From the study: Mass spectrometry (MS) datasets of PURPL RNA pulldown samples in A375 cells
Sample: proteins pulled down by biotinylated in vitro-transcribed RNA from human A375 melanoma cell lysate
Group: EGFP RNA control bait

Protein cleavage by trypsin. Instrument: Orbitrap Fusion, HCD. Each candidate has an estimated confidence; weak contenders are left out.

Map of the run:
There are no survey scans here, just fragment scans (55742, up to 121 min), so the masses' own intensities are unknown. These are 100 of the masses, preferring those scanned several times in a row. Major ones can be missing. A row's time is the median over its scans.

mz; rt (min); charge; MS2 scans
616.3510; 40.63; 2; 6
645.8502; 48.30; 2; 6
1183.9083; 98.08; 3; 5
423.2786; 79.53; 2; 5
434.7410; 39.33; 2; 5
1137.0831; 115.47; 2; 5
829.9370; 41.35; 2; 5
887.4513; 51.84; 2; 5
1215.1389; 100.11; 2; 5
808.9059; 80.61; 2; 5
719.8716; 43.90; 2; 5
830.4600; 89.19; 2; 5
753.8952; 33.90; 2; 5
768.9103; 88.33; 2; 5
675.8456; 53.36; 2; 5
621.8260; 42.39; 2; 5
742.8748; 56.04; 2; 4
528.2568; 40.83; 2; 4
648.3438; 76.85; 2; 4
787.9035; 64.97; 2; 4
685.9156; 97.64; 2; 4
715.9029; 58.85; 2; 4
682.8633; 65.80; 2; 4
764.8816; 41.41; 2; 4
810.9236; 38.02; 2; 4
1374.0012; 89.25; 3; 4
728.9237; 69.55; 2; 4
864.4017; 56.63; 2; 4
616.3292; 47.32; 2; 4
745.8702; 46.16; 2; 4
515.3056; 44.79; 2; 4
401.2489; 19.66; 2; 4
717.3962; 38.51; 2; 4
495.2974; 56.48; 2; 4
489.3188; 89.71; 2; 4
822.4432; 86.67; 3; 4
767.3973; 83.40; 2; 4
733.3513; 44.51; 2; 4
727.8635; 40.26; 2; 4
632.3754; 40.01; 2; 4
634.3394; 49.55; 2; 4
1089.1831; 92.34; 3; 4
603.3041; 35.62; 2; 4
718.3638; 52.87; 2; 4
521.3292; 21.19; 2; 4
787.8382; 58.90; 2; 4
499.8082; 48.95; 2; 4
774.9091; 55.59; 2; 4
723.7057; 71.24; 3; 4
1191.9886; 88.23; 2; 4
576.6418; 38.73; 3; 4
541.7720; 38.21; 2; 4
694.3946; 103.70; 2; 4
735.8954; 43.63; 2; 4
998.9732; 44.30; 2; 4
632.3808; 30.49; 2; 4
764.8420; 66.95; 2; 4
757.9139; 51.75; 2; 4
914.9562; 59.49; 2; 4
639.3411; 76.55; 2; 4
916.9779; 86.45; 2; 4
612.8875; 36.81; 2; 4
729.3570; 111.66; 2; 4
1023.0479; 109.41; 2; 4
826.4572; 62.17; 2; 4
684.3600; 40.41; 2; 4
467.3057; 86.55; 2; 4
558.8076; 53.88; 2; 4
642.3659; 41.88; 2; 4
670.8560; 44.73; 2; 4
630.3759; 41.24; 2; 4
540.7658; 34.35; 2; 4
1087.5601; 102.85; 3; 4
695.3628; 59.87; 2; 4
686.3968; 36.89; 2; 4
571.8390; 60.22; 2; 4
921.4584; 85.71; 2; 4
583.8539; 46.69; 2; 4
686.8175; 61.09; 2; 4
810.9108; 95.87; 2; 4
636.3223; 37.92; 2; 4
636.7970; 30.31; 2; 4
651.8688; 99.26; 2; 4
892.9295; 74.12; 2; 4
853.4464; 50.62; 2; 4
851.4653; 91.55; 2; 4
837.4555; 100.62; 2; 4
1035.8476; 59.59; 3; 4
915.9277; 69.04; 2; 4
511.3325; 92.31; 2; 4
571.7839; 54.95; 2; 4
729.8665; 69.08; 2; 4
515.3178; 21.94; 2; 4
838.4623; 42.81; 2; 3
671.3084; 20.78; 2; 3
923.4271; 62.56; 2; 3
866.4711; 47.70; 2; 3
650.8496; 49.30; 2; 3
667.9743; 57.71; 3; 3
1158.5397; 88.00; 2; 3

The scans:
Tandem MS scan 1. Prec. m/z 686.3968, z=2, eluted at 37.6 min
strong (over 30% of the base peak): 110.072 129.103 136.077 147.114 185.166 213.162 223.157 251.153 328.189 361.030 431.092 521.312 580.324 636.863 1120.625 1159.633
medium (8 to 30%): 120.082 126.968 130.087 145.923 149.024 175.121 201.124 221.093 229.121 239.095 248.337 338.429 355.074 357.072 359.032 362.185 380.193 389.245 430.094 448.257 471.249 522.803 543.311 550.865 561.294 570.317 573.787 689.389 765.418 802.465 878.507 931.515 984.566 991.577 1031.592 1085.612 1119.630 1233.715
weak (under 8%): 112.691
Peak identities:
m/z 147.11: y1
m/z 389.25: y3
m/z 561.29: y5
m/z 689.39: y6
m/z 802.47: y7
m/z 931.52: y8
m/z 522.80: y9(2+)
m/z 1159.63: y10
m/z 580.32: y10(2+)
m/z 636.86: y11(2+)
m/z 213.16: b2
m/z 328.19: b3
m/z 570.32: b5
m/z 129.10: y1-H2O
m/z 130.09: y1-NH3
m/z 185.17: a2
m/z 471.25: internal LDLE
Sequence: VLDLELKGDIEK
Estimated probability: 99%
Runners-up: n/a
From: Annexin A1 (ANXA1, P04083)

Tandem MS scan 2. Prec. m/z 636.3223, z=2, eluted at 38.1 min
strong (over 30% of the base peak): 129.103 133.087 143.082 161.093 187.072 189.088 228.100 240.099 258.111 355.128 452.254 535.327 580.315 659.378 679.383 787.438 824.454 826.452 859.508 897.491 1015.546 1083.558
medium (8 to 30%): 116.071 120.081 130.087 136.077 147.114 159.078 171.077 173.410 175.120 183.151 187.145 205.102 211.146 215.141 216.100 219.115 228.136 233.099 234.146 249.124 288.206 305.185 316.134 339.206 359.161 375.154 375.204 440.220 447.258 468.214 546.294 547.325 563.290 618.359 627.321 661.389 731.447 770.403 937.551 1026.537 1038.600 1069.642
Peak identities:
m/z 147.11: y1
m/z 234.15: y2
m/z 305.19: y3
m/z 452.25: y4
m/z 580.32: y5
m/z 679.38: y6
m/z 826.45: y7
m/z 897.49: y8
m/z 1026.54: y9
m/z 1083.56: y10
m/z 189.09: b2
m/z 375.15: b4
m/z 129.10: y1-H2O
m/z 130.09: y1-NH3
m/z 563.29: y5-NH3
m/z 171.08: b2-H2O
m/z 228.10: b3-H2O
m/z 161.09: a2
m/z 627.32: prec-H2O(2+)
m/z 359.16: internal TGEA
m/z 375.20: internal FVQ
m/z 120.08: immonium F
Sequence: STGEAFVQFASK
Estimated probability: 99%
Runners-up: n/a
From: Heterogeneous nuclear ribonucleoprotein H3 (HNRNPH3, P31942)
Probable co-eluting peptide: EQDLQLEELR, charge 2, m/z 636.83; its peaks: y1 175.12, b2 258.11, y2 288.21, y4 546.29, y5 659.38, y6 787.44, y8 1015.55

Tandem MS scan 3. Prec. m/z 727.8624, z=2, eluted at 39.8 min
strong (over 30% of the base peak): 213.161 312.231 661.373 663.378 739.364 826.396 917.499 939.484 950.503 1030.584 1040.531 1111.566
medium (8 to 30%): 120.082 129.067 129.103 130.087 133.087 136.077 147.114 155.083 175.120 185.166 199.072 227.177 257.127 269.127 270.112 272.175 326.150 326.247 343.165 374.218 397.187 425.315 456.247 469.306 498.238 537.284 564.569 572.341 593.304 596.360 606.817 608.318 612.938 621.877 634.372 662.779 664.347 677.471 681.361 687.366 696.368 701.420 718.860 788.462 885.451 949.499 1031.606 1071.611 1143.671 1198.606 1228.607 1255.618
Peak identities:
m/z 175.12: y1
m/z 374.22: y4
m/z 537.28: y5
m/z 608.32: y6
m/z 739.36: y7
m/z 826.40: y8
m/z 939.48: y9
m/z 1040.53: y10
m/z 1111.57: y11
m/z 1198.61: y12
m/z 1255.62: y13
m/z 129.07: b2
m/z 257.13: b4
m/z 326.15: b5-H2O
m/z 397.19: b6-H2O
m/z 498.24: b7-H2O
m/z 718.86: prec-H2O(2+)
m/z 136.08: immonium Y
Sequence: AGAGSATLSMAYAGAR
Estimated probability: 99%
Runners-up: n/a
From: Malate dehydrogenase, mitochondrial (MDH2, P40926)

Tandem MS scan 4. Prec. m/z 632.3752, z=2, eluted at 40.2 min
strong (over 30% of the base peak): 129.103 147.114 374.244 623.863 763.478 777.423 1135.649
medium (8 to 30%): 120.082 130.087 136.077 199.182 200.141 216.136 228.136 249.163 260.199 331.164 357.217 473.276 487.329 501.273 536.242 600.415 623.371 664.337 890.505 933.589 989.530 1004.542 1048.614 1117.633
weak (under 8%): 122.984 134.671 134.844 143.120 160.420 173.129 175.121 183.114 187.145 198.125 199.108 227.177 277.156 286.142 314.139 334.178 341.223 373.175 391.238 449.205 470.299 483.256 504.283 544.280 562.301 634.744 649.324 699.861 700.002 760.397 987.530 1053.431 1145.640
Peak identities:
m/z 147.11: y1
m/z 260.20: y2
m/z 374.24: y3
m/z 487.33: y4
m/z 600.42: y5
m/z 763.48: y6
m/z 933.59: y8
m/z 1048.61: y9
m/z 1135.65: y10
m/z 216.14: b2
m/z 331.16: b3
m/z 501.27: b5
m/z 664.34: b6
m/z 777.42: b7
m/z 890.51: b8
m/z 1004.54: b9
m/z 1117.63: b10
m/z 129.10: y1-H2O
m/z 130.09: y1-NH3
m/z 357.22: y3-NH3
m/z 470.30: y4-NH3
m/z 198.13: b2-H2O
m/z 199.11: b2-NH3
m/z 314.14: b3-NH3
m/z 483.26: b5-H2O
m/z 760.40: b7-NH3
m/z 987.53: b9-NH3
m/z 473.28: a5
m/z 623.37: prec-H2O(2+)
m/z 623.86: prec-NH3(2+)
m/z 199.18: internal II-CO
m/z 200.14: internal IN-CO
m/z 227.18: internal II
m/z 228.14: internal IN
m/z 249.16: internal IY-CO
m/z 277.16: internal IY
m/z 286.14: internal DGI
m/z 334.18: internal GIY
m/z 341.22: internal IIN
m/z 373.18: internal SDGI
m/z 449.21: internal DGIY
m/z 504.28: internal YIIN
m/z 136.08: immonium Y
Sequence: KSDGIYIINLK
Estimated probability: 99%
Runners-up: n/a
From: Small ribosomal subunit protein uS2 (RPSA, P08865) (or a close relative)

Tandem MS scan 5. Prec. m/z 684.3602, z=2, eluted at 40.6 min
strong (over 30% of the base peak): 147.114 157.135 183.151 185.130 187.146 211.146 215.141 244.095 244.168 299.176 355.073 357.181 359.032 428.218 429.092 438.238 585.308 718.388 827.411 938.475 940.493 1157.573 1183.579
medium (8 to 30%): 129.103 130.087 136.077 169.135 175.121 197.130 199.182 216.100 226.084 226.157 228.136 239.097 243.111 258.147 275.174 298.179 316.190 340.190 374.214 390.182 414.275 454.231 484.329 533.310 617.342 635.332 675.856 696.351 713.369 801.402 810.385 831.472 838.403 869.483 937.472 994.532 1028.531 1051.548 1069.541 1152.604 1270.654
Peak identities:
m/z 147.11: y1
m/z 244.17: y2
m/z 414.28: y4
m/z 801.40: y7
m/z 1028.53: y9
m/z 1157.57: y10
m/z 1270.65: y11
m/z 211.15: b2
m/z 340.19: b3
m/z 454.23: b4
m/z 696.35: b6
m/z 129.10: y1-H2O
m/z 130.09: y1-NH3
m/z 226.16: y2-H2O
m/z 183.15: a2
m/z 675.86: prec-NH3(2+)
m/z 357.18: internal LEN
Sequence: PLENLEEEGLPK
Estimated probability: 99%
Runners-up: n/a
From: 26S proteasome non-ATPase regulatory subunit 6 (PSMD6, Q15008)
Probable co-eluting peptide: ALNEINQFYQK, charge 2, m/z 684.35; its peaks: b2 185.13, y2 275.17, b4 428.22, y3 438.24, y4 585.31, y5 713.37, y6 827.41, y7 940.49, y8 1069.54, y9 1183.58

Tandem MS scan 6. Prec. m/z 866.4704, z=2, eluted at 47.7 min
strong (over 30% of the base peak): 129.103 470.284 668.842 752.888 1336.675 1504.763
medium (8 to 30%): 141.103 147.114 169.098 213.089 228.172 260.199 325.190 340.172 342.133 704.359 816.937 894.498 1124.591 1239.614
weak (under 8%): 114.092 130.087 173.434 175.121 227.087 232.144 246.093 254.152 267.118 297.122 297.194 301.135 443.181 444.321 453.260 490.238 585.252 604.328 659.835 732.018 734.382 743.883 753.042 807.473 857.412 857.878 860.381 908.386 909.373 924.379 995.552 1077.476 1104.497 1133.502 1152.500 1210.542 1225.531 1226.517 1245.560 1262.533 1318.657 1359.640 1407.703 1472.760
Peak identities:
m/z 147.11: y1
m/z 260.20: y2
m/z 444.32: y4
m/z 807.47: y7
m/z 894.50: y8
m/z 995.55: y9
m/z 1124.59: y10
m/z 1239.61: y11
m/z 1336.68: y12
m/z 668.84: y12(2+)
m/z 1407.70: y13
m/z 704.36: y13(2+)
m/z 1504.76: y14
m/z 752.89: y14(2+)
m/z 816.94: y15(2+)
m/z 228.17: b2
m/z 1359.64: b13
m/z 129.10: y1-H2O
m/z 130.09: y1-NH3
m/z 1318.66: y12-H2O
m/z 659.84: y12-H2O(2+)
m/z 743.88: y14-H2O(2+)
m/z 141.10: internal PA-CO
m/z 169.10: internal PA
m/z 213.09: internal PD
m/z 297.19: internal KPA
m/z 342.13: internal PDE
m/z 443.18: internal PDET
Sequence: VKPAPDETSFSEALLK
Estimated probability: 99%
Runners-up: n/a
From: Interleukin enhancer-binding factor 2 (ILF2, Q12905)

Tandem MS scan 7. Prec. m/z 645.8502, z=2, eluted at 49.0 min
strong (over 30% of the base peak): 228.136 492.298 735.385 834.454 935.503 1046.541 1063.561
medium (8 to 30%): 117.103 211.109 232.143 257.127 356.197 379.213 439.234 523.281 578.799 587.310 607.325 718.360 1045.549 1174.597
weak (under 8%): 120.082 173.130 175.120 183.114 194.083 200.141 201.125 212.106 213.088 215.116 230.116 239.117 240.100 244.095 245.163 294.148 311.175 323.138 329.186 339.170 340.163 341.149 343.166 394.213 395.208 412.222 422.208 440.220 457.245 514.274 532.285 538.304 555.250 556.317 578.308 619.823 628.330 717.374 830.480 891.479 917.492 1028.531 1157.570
Peak identities:
m/z 175.12: y1
m/z 232.14: y2
m/z 379.21: y3
m/z 492.30: y4
m/z 607.33: y5
m/z 735.39: y6
m/z 834.45: y7
m/z 935.50: y8
m/z 1063.56: y9
m/z 532.29: y9(2+)
m/z 228.14: b2
m/z 356.20: b3
m/z 457.25: b4
m/z 556.32: b5
m/z 215.12: y2-NH3
m/z 717.37: y6-H2O
m/z 718.36: y6-NH3
m/z 917.49: y8-H2O
m/z 1045.55: y9-H2O
m/z 1046.54: y9-NH3
m/z 523.28: y9-H2O(2+)
m/z 1174.60: y10-NH3
m/z 587.31: y10-H2O(2+)
m/z 211.11: b2-NH3
m/z 339.17: b3-NH3
m/z 439.23: b4-H2O
m/z 440.22: b4-NH3
m/z 538.30: b5-H2O
m/z 200.14: a2
m/z 173.13: internal TV-CO
m/z 183.11: internal TV-H2O
m/z 201.13: internal TV
m/z 212.11: internal QT-H2O
m/z 230.12: internal QT
m/z 244.10: internal QD
m/z 257.13: internal QQ
m/z 311.18: internal QTV-H2O
m/z 329.19: internal QTV
m/z 343.17: internal VQD
m/z 120.08: immonium F
Sequence: VQQTVQDLFGR
Estimated probability: 99%
Runners-up: n/a
From: Stress-70 protein, mitochondrial (HSPA9, P38646)

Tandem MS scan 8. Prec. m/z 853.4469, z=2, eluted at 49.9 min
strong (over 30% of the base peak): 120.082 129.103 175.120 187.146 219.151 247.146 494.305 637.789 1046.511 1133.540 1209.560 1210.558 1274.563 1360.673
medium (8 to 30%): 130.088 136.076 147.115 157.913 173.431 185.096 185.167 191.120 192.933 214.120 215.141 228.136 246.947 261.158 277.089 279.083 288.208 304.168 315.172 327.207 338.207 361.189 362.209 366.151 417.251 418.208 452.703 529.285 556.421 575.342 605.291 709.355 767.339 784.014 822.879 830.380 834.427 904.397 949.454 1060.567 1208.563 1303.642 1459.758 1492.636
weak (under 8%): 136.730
Peak identities:
m/z 147.12: y1
m/z 834.43: y7
m/z 949.45: y8
m/z 1046.51: y9
m/z 1133.54: y10
m/z 1303.64: y12
m/z 1360.67: y13
m/z 247.15: b2
m/z 129.10: y1-H2O
m/z 130.09: y1-NH3
m/z 219.15: a2
m/z 214.12: internal VGG
m/z 228.14: internal GGL
m/z 304.17: internal FVG
m/z 327.21: internal VGGL
m/z 361.19: internal FVGG
m/z 120.08: immonium F
Sequence: VFVGGLSPDTSEEQIK
Estimated probability: 99%
Runners-up: n/a
From: Heterogeneous nuclear ribonucleoprotein D-like (HNRNPDL, O14979)

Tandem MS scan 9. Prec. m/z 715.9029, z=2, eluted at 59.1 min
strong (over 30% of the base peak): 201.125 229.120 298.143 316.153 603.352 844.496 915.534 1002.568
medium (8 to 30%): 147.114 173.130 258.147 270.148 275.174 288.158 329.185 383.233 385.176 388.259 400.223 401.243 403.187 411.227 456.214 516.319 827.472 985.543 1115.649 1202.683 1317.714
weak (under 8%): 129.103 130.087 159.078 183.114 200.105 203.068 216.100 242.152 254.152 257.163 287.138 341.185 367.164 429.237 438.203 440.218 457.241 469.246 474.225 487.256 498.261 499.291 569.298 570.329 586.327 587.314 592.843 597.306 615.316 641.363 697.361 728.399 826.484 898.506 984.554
Peak identities:
m/z 147.11: y1
m/z 275.17: y2
m/z 388.26: y3
m/z 516.32: y4
m/z 603.35: y5
m/z 844.50: y7
m/z 915.53: y8
m/z 1002.57: y9
m/z 1115.65: y10
m/z 1202.68: y11
m/z 1317.71: y12
m/z 229.12: b2
m/z 316.15: b3
m/z 429.24: b4
m/z 587.31: b6
m/z 129.10: y1-H2O
m/z 130.09: y1-NH3
m/z 257.16: y2-H2O
m/z 258.15: y2-NH3
m/z 499.29: y4-NH3
m/z 586.33: y5-NH3
m/z 826.48: y7-H2O
m/z 827.47: y7-NH3
m/z 898.51: y8-NH3
m/z 984.55: y9-H2O
m/z 985.54: y9-NH3
m/z 592.84: y11-H2O(2+)
m/z 298.14: b3-H2O
m/z 411.23: b4-H2O
m/z 498.26: b5-H2O
m/z 569.30: b6-H2O
m/z 697.36: b7-H2O
m/z 201.13: a2
m/z 288.16: a3
m/z 401.24: a4
m/z 159.08: internal SA
m/z 200.11: internal AQ
m/z 203.07: internal DS
m/z 216.10: internal SQ
m/z 242.15: internal QL
m/z 287.14: internal SAQ
m/z 329.19: internal QLS
m/z 400.22: internal LSAQ
m/z 403.19: internal DSLS
Sequence: IDSLSAQLSQLQK
Estimated probability: 99%
Runners-up: n/a
From: Prelamin-A/C (LMNA, P02545)

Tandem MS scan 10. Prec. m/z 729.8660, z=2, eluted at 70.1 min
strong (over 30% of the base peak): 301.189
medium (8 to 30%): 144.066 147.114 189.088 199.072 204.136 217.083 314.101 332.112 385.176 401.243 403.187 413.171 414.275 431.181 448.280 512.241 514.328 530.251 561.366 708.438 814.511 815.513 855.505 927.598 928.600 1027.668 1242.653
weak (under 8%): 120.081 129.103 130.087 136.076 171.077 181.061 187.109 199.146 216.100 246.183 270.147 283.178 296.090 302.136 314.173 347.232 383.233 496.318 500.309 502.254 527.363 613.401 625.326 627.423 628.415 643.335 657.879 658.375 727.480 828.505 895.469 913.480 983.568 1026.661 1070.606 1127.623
Peak identities:
m/z 147.11: y1
m/z 246.18: y2
m/z 347.23: y3
m/z 448.28: y4
m/z 561.37: y5
m/z 708.44: y6
m/z 855.51: y7
m/z 983.57: y8
m/z 1070.61: y9
m/z 1127.62: y10
m/z 1242.65: y11
m/z 217.08: b2
m/z 332.11: b3
m/z 129.10: y1-H2O
m/z 130.09: y1-NH3
m/z 199.07: b2-H2O
m/z 314.10: b3-H2O
m/z 189.09: a2
m/z 120.08: immonium F
Sequence: DTN[+0.9840]GSQFFITTVK
Estimated probability: 99%
Runners-up: n/a
From: Peptidyl-prolyl cis-trans isomerase B (PPIB, P23284)

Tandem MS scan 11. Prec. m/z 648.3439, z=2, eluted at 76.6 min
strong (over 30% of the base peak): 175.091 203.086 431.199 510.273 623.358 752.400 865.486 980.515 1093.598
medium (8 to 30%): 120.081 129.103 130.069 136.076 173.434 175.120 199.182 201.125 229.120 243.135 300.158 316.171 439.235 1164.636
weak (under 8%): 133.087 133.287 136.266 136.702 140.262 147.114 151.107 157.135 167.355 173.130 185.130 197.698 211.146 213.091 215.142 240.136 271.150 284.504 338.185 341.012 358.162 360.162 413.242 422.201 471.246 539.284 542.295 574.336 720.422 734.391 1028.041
Peak identities:
m/z 175.12: y1
m/z 338.19: y2
m/z 439.24: y3
m/z 510.27: y4
m/z 623.36: y5
m/z 752.40: y6
m/z 865.49: y7
m/z 980.52: y8
m/z 1093.60: y9
m/z 1164.64: y10
m/z 203.09: b2
m/z 316.17: b3
m/z 431.20: b4
m/z 734.39: y6-H2O
m/z 175.09: a2
m/z 157.14: internal AL-CO
m/z 185.13: internal AL
m/z 201.13: internal LD-CO
m/z 215.14: internal IE-CO
m/z 229.12: internal LD
m/z 243.14: internal IE
m/z 300.16: internal ALD
m/z 358.16: internal DIE
m/z 413.24: internal ALDI
m/z 471.25: internal LDIE
m/z 136.08: immonium Y
Sequence: MALDIEIATYR
Estimated probability: 99%
Runners-up: n/a
From: Vimentin (VIM, P08670) (or a close relative)

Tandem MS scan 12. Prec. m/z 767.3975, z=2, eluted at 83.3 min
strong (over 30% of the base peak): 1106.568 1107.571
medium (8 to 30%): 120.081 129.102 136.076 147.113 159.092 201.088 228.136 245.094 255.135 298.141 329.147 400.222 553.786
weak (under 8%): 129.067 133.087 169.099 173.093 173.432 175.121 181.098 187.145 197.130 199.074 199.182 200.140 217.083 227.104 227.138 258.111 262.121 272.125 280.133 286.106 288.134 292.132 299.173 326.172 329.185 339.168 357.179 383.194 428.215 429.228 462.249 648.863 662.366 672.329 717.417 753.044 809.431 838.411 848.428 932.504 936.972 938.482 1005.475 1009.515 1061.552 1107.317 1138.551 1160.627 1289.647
Peak identities:
m/z 175.12: y1
m/z 462.25: y3
m/z 662.37: y5
m/z 809.43: y6
m/z 938.48: y7
m/z 1009.52: y8
m/z 1106.57: y9
m/z 553.79: y9(2+)
m/z 201.09: b2
m/z 272.13: b3
m/z 329.15: b4
m/z 428.22: b5
m/z 173.09: a2
m/z 400.22: a5
m/z 228.14: internal AGV
m/z 258.11: internal EAG
m/z 280.13: internal PAE-H2O
m/z 298.14: internal PAE
m/z 357.18: internal EAGV
m/z 120.08: immonium F
m/z 159.09: immonium W
m/z 1107.57: y9 iso1
Sequence: AEAGVPAEFSIWTR
Estimated probability: 99%
Runners-up: n/a
From: Filamin-A (FLNA, P21333)

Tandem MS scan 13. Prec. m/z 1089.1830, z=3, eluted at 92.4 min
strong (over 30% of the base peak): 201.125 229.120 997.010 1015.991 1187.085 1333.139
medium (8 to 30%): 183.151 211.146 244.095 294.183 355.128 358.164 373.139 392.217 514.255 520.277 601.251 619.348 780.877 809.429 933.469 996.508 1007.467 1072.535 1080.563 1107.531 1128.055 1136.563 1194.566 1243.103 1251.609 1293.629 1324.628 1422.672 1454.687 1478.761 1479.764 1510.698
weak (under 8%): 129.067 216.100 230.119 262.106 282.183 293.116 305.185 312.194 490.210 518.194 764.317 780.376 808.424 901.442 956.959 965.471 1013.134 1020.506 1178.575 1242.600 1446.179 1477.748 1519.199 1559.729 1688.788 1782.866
Peak identities:
m/z 305.19: y3
m/z 392.22: y4
m/z 520.28: y5
m/z 619.35: y6
m/z 933.47: y9
m/z 1020.51: y10
m/z 1107.53: y11
m/z 1194.57: y12
m/z 1293.63: y13
m/z 1422.67: y14
m/z 1559.73: y15
m/z 780.38: y15(2+)
m/z 1688.79: y16
m/z 901.44: y17(2+)
m/z 965.47: y18(2+)
m/z 1015.99: y19(2+)
m/z 1072.54: y20(2+)
m/z 1136.56: y21(2+)
m/z 1187.09: y22(2+)
m/z 1251.61: y23(2+)
m/z 1333.14: y24(2+)
m/z 1454.69: y26(2+)
m/z 1519.20: y27(2+)
m/z 229.12: b2
m/z 358.16: b3
m/z 601.25: b5
m/z 764.32: b6
m/z 956.96: y18-NH3(2+)
m/z 1007.47: y19-NH3(2+)
m/z 1128.06: y21-NH3(2+)
m/z 1178.58: y22-NH3(2+)
m/z 1242.60: y23-H2O(2+)
m/z 1243.10: y23-NH3(2+)
m/z 1324.63: y24-NH3(2+)
m/z 1446.18: y26-NH3(2+)
m/z 1510.70: y27-NH3(2+)
m/z 201.13: a2
m/z 216.10: internal QS
m/z 244.10: internal N[+0.9840]Q
m/z 262.11: internal SSS
m/z 293.12: internal YE
m/z 355.13: internal EN[+0.9840]Q-H2O
m/z 373.14: internal EN[+0.9840]Q
m/z 780.88: y15(2+) iso1
Sequence: DIEN[+0.9840]QYETQITQIEHEVSSSGQEVQSSAK
Estimated probability: 75%
Runners-up: DIENQ[+0.9840]YETQITQIEHEVSSSGQEVQSSAK 20%
The fragments leave the site open.
From: Keratin, type I cytoskeletal 9 (KRT9, P35527) (or a close relative), a common contaminant

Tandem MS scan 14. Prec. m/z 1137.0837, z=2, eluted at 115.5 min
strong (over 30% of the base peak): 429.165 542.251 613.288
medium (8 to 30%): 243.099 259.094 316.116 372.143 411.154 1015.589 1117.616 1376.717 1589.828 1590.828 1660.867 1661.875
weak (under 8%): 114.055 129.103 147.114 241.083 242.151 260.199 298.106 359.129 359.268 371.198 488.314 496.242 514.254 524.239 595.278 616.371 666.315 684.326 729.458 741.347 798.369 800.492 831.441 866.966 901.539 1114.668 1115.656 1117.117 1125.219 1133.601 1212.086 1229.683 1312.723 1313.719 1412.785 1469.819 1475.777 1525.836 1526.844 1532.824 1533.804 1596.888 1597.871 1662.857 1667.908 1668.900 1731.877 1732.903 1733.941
Peak identities:
m/z 147.11: y1
m/z 260.20: y2
m/z 359.27: y3
m/z 488.31: y4
m/z 616.37: y5
m/z 729.46: y6
m/z 800.49: y7
m/z 901.54: y8
m/z 1015.59: y9
m/z 1229.68: y11
m/z 1376.72: y12
m/z 1475.78: y13
m/z 1532.82: y14
m/z 1589.83: y15
m/z 1660.87: y16
m/z 114.06: b1
m/z 243.10: b2
m/z 372.14: b3
m/z 429.17: b4
m/z 542.25: b5
m/z 613.29: b6
m/z 684.33: b7
m/z 741.35: b8
m/z 798.37: b9
m/z 129.10: y1-H2O
m/z 1312.72: y12-CH4SO
m/z 1525.84: y15-CH4SO
m/z 1667.91: y17-CH4SO
m/z 411.15: b4-H2O
m/z 524.24: b5-H2O
m/z 595.28: b6-H2O
m/z 666.32: b7-H2O
m/z 514.25: a5
m/z 241.08: internal EE-H2O
m/z 242.15: internal LQ
m/z 259.09: internal EE
m/z 298.11: internal EEG-H2O
m/z 316.12: internal EEG
m/z 371.20: internal LQE
m/z 1313.72: y12-CH4SO iso1
m/z 1526.84: y15-CH4SO iso1
m/z 1590.83: y15 iso1
m/z 1661.88: y16 iso1
m/z 1668.90: y17-CH4SO iso1
Sequence: [+42.0106]-AEEGIAAGGVM[+15.9949]DVNTALQEVLK
Estimated probability: 99%
Runners-up: n/a
From: Small ribosomal subunit protein eS12 (RPS12, P25398)

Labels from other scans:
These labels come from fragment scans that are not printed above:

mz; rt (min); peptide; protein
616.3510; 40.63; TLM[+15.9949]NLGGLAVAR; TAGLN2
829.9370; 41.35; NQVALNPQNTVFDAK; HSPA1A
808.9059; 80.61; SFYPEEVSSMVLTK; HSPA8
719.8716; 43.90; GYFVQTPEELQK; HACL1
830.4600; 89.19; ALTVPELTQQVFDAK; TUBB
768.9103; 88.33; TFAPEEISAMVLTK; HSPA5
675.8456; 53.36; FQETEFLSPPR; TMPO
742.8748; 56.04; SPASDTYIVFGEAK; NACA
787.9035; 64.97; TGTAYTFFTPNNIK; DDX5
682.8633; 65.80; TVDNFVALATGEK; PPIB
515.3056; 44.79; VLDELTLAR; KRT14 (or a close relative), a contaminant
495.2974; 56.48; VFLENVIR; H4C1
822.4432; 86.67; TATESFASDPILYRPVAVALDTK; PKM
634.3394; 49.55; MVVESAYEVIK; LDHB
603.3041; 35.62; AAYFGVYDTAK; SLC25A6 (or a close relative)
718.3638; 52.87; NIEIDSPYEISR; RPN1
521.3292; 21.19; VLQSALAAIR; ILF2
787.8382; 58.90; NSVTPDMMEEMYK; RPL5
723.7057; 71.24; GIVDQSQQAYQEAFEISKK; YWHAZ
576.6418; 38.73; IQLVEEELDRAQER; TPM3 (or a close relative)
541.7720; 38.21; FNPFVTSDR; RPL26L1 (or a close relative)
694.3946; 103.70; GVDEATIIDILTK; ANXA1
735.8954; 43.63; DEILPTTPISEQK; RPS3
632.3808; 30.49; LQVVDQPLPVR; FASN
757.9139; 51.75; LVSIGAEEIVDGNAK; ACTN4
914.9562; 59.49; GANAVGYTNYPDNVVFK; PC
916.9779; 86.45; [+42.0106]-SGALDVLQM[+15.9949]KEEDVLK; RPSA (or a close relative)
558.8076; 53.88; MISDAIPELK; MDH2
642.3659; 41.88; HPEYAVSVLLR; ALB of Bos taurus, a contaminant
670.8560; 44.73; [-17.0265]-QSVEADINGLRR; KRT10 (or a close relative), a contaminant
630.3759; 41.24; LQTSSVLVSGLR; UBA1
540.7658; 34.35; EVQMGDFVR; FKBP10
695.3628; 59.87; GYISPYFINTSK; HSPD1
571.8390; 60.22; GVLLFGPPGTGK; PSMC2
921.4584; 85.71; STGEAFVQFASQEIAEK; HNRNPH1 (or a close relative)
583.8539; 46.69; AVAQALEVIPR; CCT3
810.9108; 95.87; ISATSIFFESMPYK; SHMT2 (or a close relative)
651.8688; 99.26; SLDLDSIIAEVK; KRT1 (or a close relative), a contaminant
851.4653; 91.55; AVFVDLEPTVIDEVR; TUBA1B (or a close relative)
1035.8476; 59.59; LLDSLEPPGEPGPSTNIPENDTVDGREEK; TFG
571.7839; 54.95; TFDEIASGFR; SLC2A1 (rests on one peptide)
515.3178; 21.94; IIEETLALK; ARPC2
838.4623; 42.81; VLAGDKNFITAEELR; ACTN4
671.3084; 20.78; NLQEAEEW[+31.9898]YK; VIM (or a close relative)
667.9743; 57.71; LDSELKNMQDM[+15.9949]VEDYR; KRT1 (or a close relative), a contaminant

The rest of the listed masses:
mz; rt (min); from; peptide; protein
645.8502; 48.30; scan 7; VQQTVQDLFGR; HSPA9
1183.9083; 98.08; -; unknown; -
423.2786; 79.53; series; probably a PEG-type polymer or detergent, in a series 44.026 Da apart in neutral mass; -
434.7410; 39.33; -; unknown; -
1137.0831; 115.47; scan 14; [+42.0106]-AEEGIAAGGVM[+15.9949]DVNTALQEVLK; RPS12
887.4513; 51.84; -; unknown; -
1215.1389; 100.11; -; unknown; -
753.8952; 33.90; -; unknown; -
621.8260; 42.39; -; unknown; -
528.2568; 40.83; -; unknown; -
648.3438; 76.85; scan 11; MALDIEIATYR; VIM (or a close relative)
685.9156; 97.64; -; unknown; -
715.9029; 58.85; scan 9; IDSLSAQLSQLQK; LMNA
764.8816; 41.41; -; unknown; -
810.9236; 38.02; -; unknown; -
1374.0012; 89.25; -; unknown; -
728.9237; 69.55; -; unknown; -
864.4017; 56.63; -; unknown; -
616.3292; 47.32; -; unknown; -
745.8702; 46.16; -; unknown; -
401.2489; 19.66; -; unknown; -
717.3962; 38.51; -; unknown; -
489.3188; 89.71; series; probably a PEG-type polymer or detergent, in a series 44.026 Da apart in neutral mass; -
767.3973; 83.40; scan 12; AEAGVPAEFSIWTR; FLNA
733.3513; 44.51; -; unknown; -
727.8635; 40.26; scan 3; AGAGSATLSMAYAGAR; MDH2
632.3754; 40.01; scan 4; KSDGIYIINLK; RPSA (or a close relative)
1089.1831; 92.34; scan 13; DIEN[+0.9840]QYETQITQIEHEVSSSGQEVQSSAK (site uncertain); KRT9 (or a close relative), a contaminant
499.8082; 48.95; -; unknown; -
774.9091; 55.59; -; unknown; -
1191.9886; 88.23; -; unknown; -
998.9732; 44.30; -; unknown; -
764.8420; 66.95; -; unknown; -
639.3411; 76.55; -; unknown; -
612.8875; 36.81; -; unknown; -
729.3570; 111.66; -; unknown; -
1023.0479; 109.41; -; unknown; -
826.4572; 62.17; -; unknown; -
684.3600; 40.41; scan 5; PLENLEEEGLPK; PSMD6
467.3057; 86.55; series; probably a PEG-type polymer or detergent, in a series 44.026 Da apart in neutral mass; -
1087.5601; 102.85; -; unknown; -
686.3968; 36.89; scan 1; VLDLELKGDIEK; ANXA1
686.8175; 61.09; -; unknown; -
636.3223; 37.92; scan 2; STGEAFVQFASK; HNRNPH3
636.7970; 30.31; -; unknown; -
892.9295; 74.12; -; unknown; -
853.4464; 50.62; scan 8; VFVGGLSPDTSEEQIK; HNRNPDL
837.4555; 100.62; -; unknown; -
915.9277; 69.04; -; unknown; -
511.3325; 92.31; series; probably a PEG-type polymer or detergent, in a series 44.026 Da apart in neutral mass; -
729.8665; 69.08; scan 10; DTN[+0.9840]GSQFFITTVK; PPIB
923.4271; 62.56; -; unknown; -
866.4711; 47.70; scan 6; VKPAPDETSFSEALLK; ILF2
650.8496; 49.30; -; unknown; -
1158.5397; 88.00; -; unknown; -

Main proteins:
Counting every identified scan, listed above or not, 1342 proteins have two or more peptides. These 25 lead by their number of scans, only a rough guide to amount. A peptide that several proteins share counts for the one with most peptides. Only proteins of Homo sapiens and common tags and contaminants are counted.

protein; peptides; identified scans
Streptavidin (P22629, Streptomyces avidinii), a common contaminant; 15; 316
Keratin, type II cytoskeletal 1 (KRT1, P04264), a common contaminant; 45; 268
Keratin, type I cytoskeletal 10 (KRT10, P13645), a common contaminant; 49; 266
Keratin, type I cytoskeletal 9 (KRT9, P35527), a common contaminant; 48; 255
Keratin, type II cytoskeletal 2 epidermal (KRT2, P35908), a common contaminant; 55; 180
Glyceraldehyde-3-phosphate dehydrogenase (GAPDH, P04406); 19; 155
Vimentin (VIM, P08670); 37; 140
Endoplasmic reticulum chaperone BiP (HSPA5, P11021); 30; 133
Alpha-enolase (ENO1, P06733); 29; 128
Heat shock cognate 71 kDa protein (HSPA8, P11142); 23; 127
60 kDa heat shock protein, mitochondrial (HSPD1, P10809); 34; 122
Heat shock protein HSP 90-beta (HSP90AB1, P08238); 31; 120
Tubulin beta chain (TUBB, P07437); 20; 115
Actin, cytoplasmic 2 (ACTG1, P63261) (or a close relative); 20; 89
Prelamin-A/C (LMNA, P02545); 29; 87
ATP synthase F(1) complex subunit beta, mitochondrial (ATP5F1B, P06576); 24; 86
Alpha-actinin-4 (ACTN4, O43707); 40; 84
Pyruvate carboxylase, mitochondrial (PC, P11498); 35; 80
Pyruvate kinase PKM (PKM, P14618); 26; 77
Endoplasmin (HSP90B1, P14625); 31; 74
Albumin (ALB, P02769, Bos taurus), a common contaminant; 19; 74
ATP synthase F(1) complex subunit alpha, mitochondrial (ATP5F1A, P25705); 19; 69
Keratin, type I cytoskeletal 14 (KRT14, P02533), a common contaminant; 22; 68
Elongation factor 2 (EEF2, P13639); 22; 68
Transitional endoplasmic reticulum ATPase (VCP, P55072); 26; 62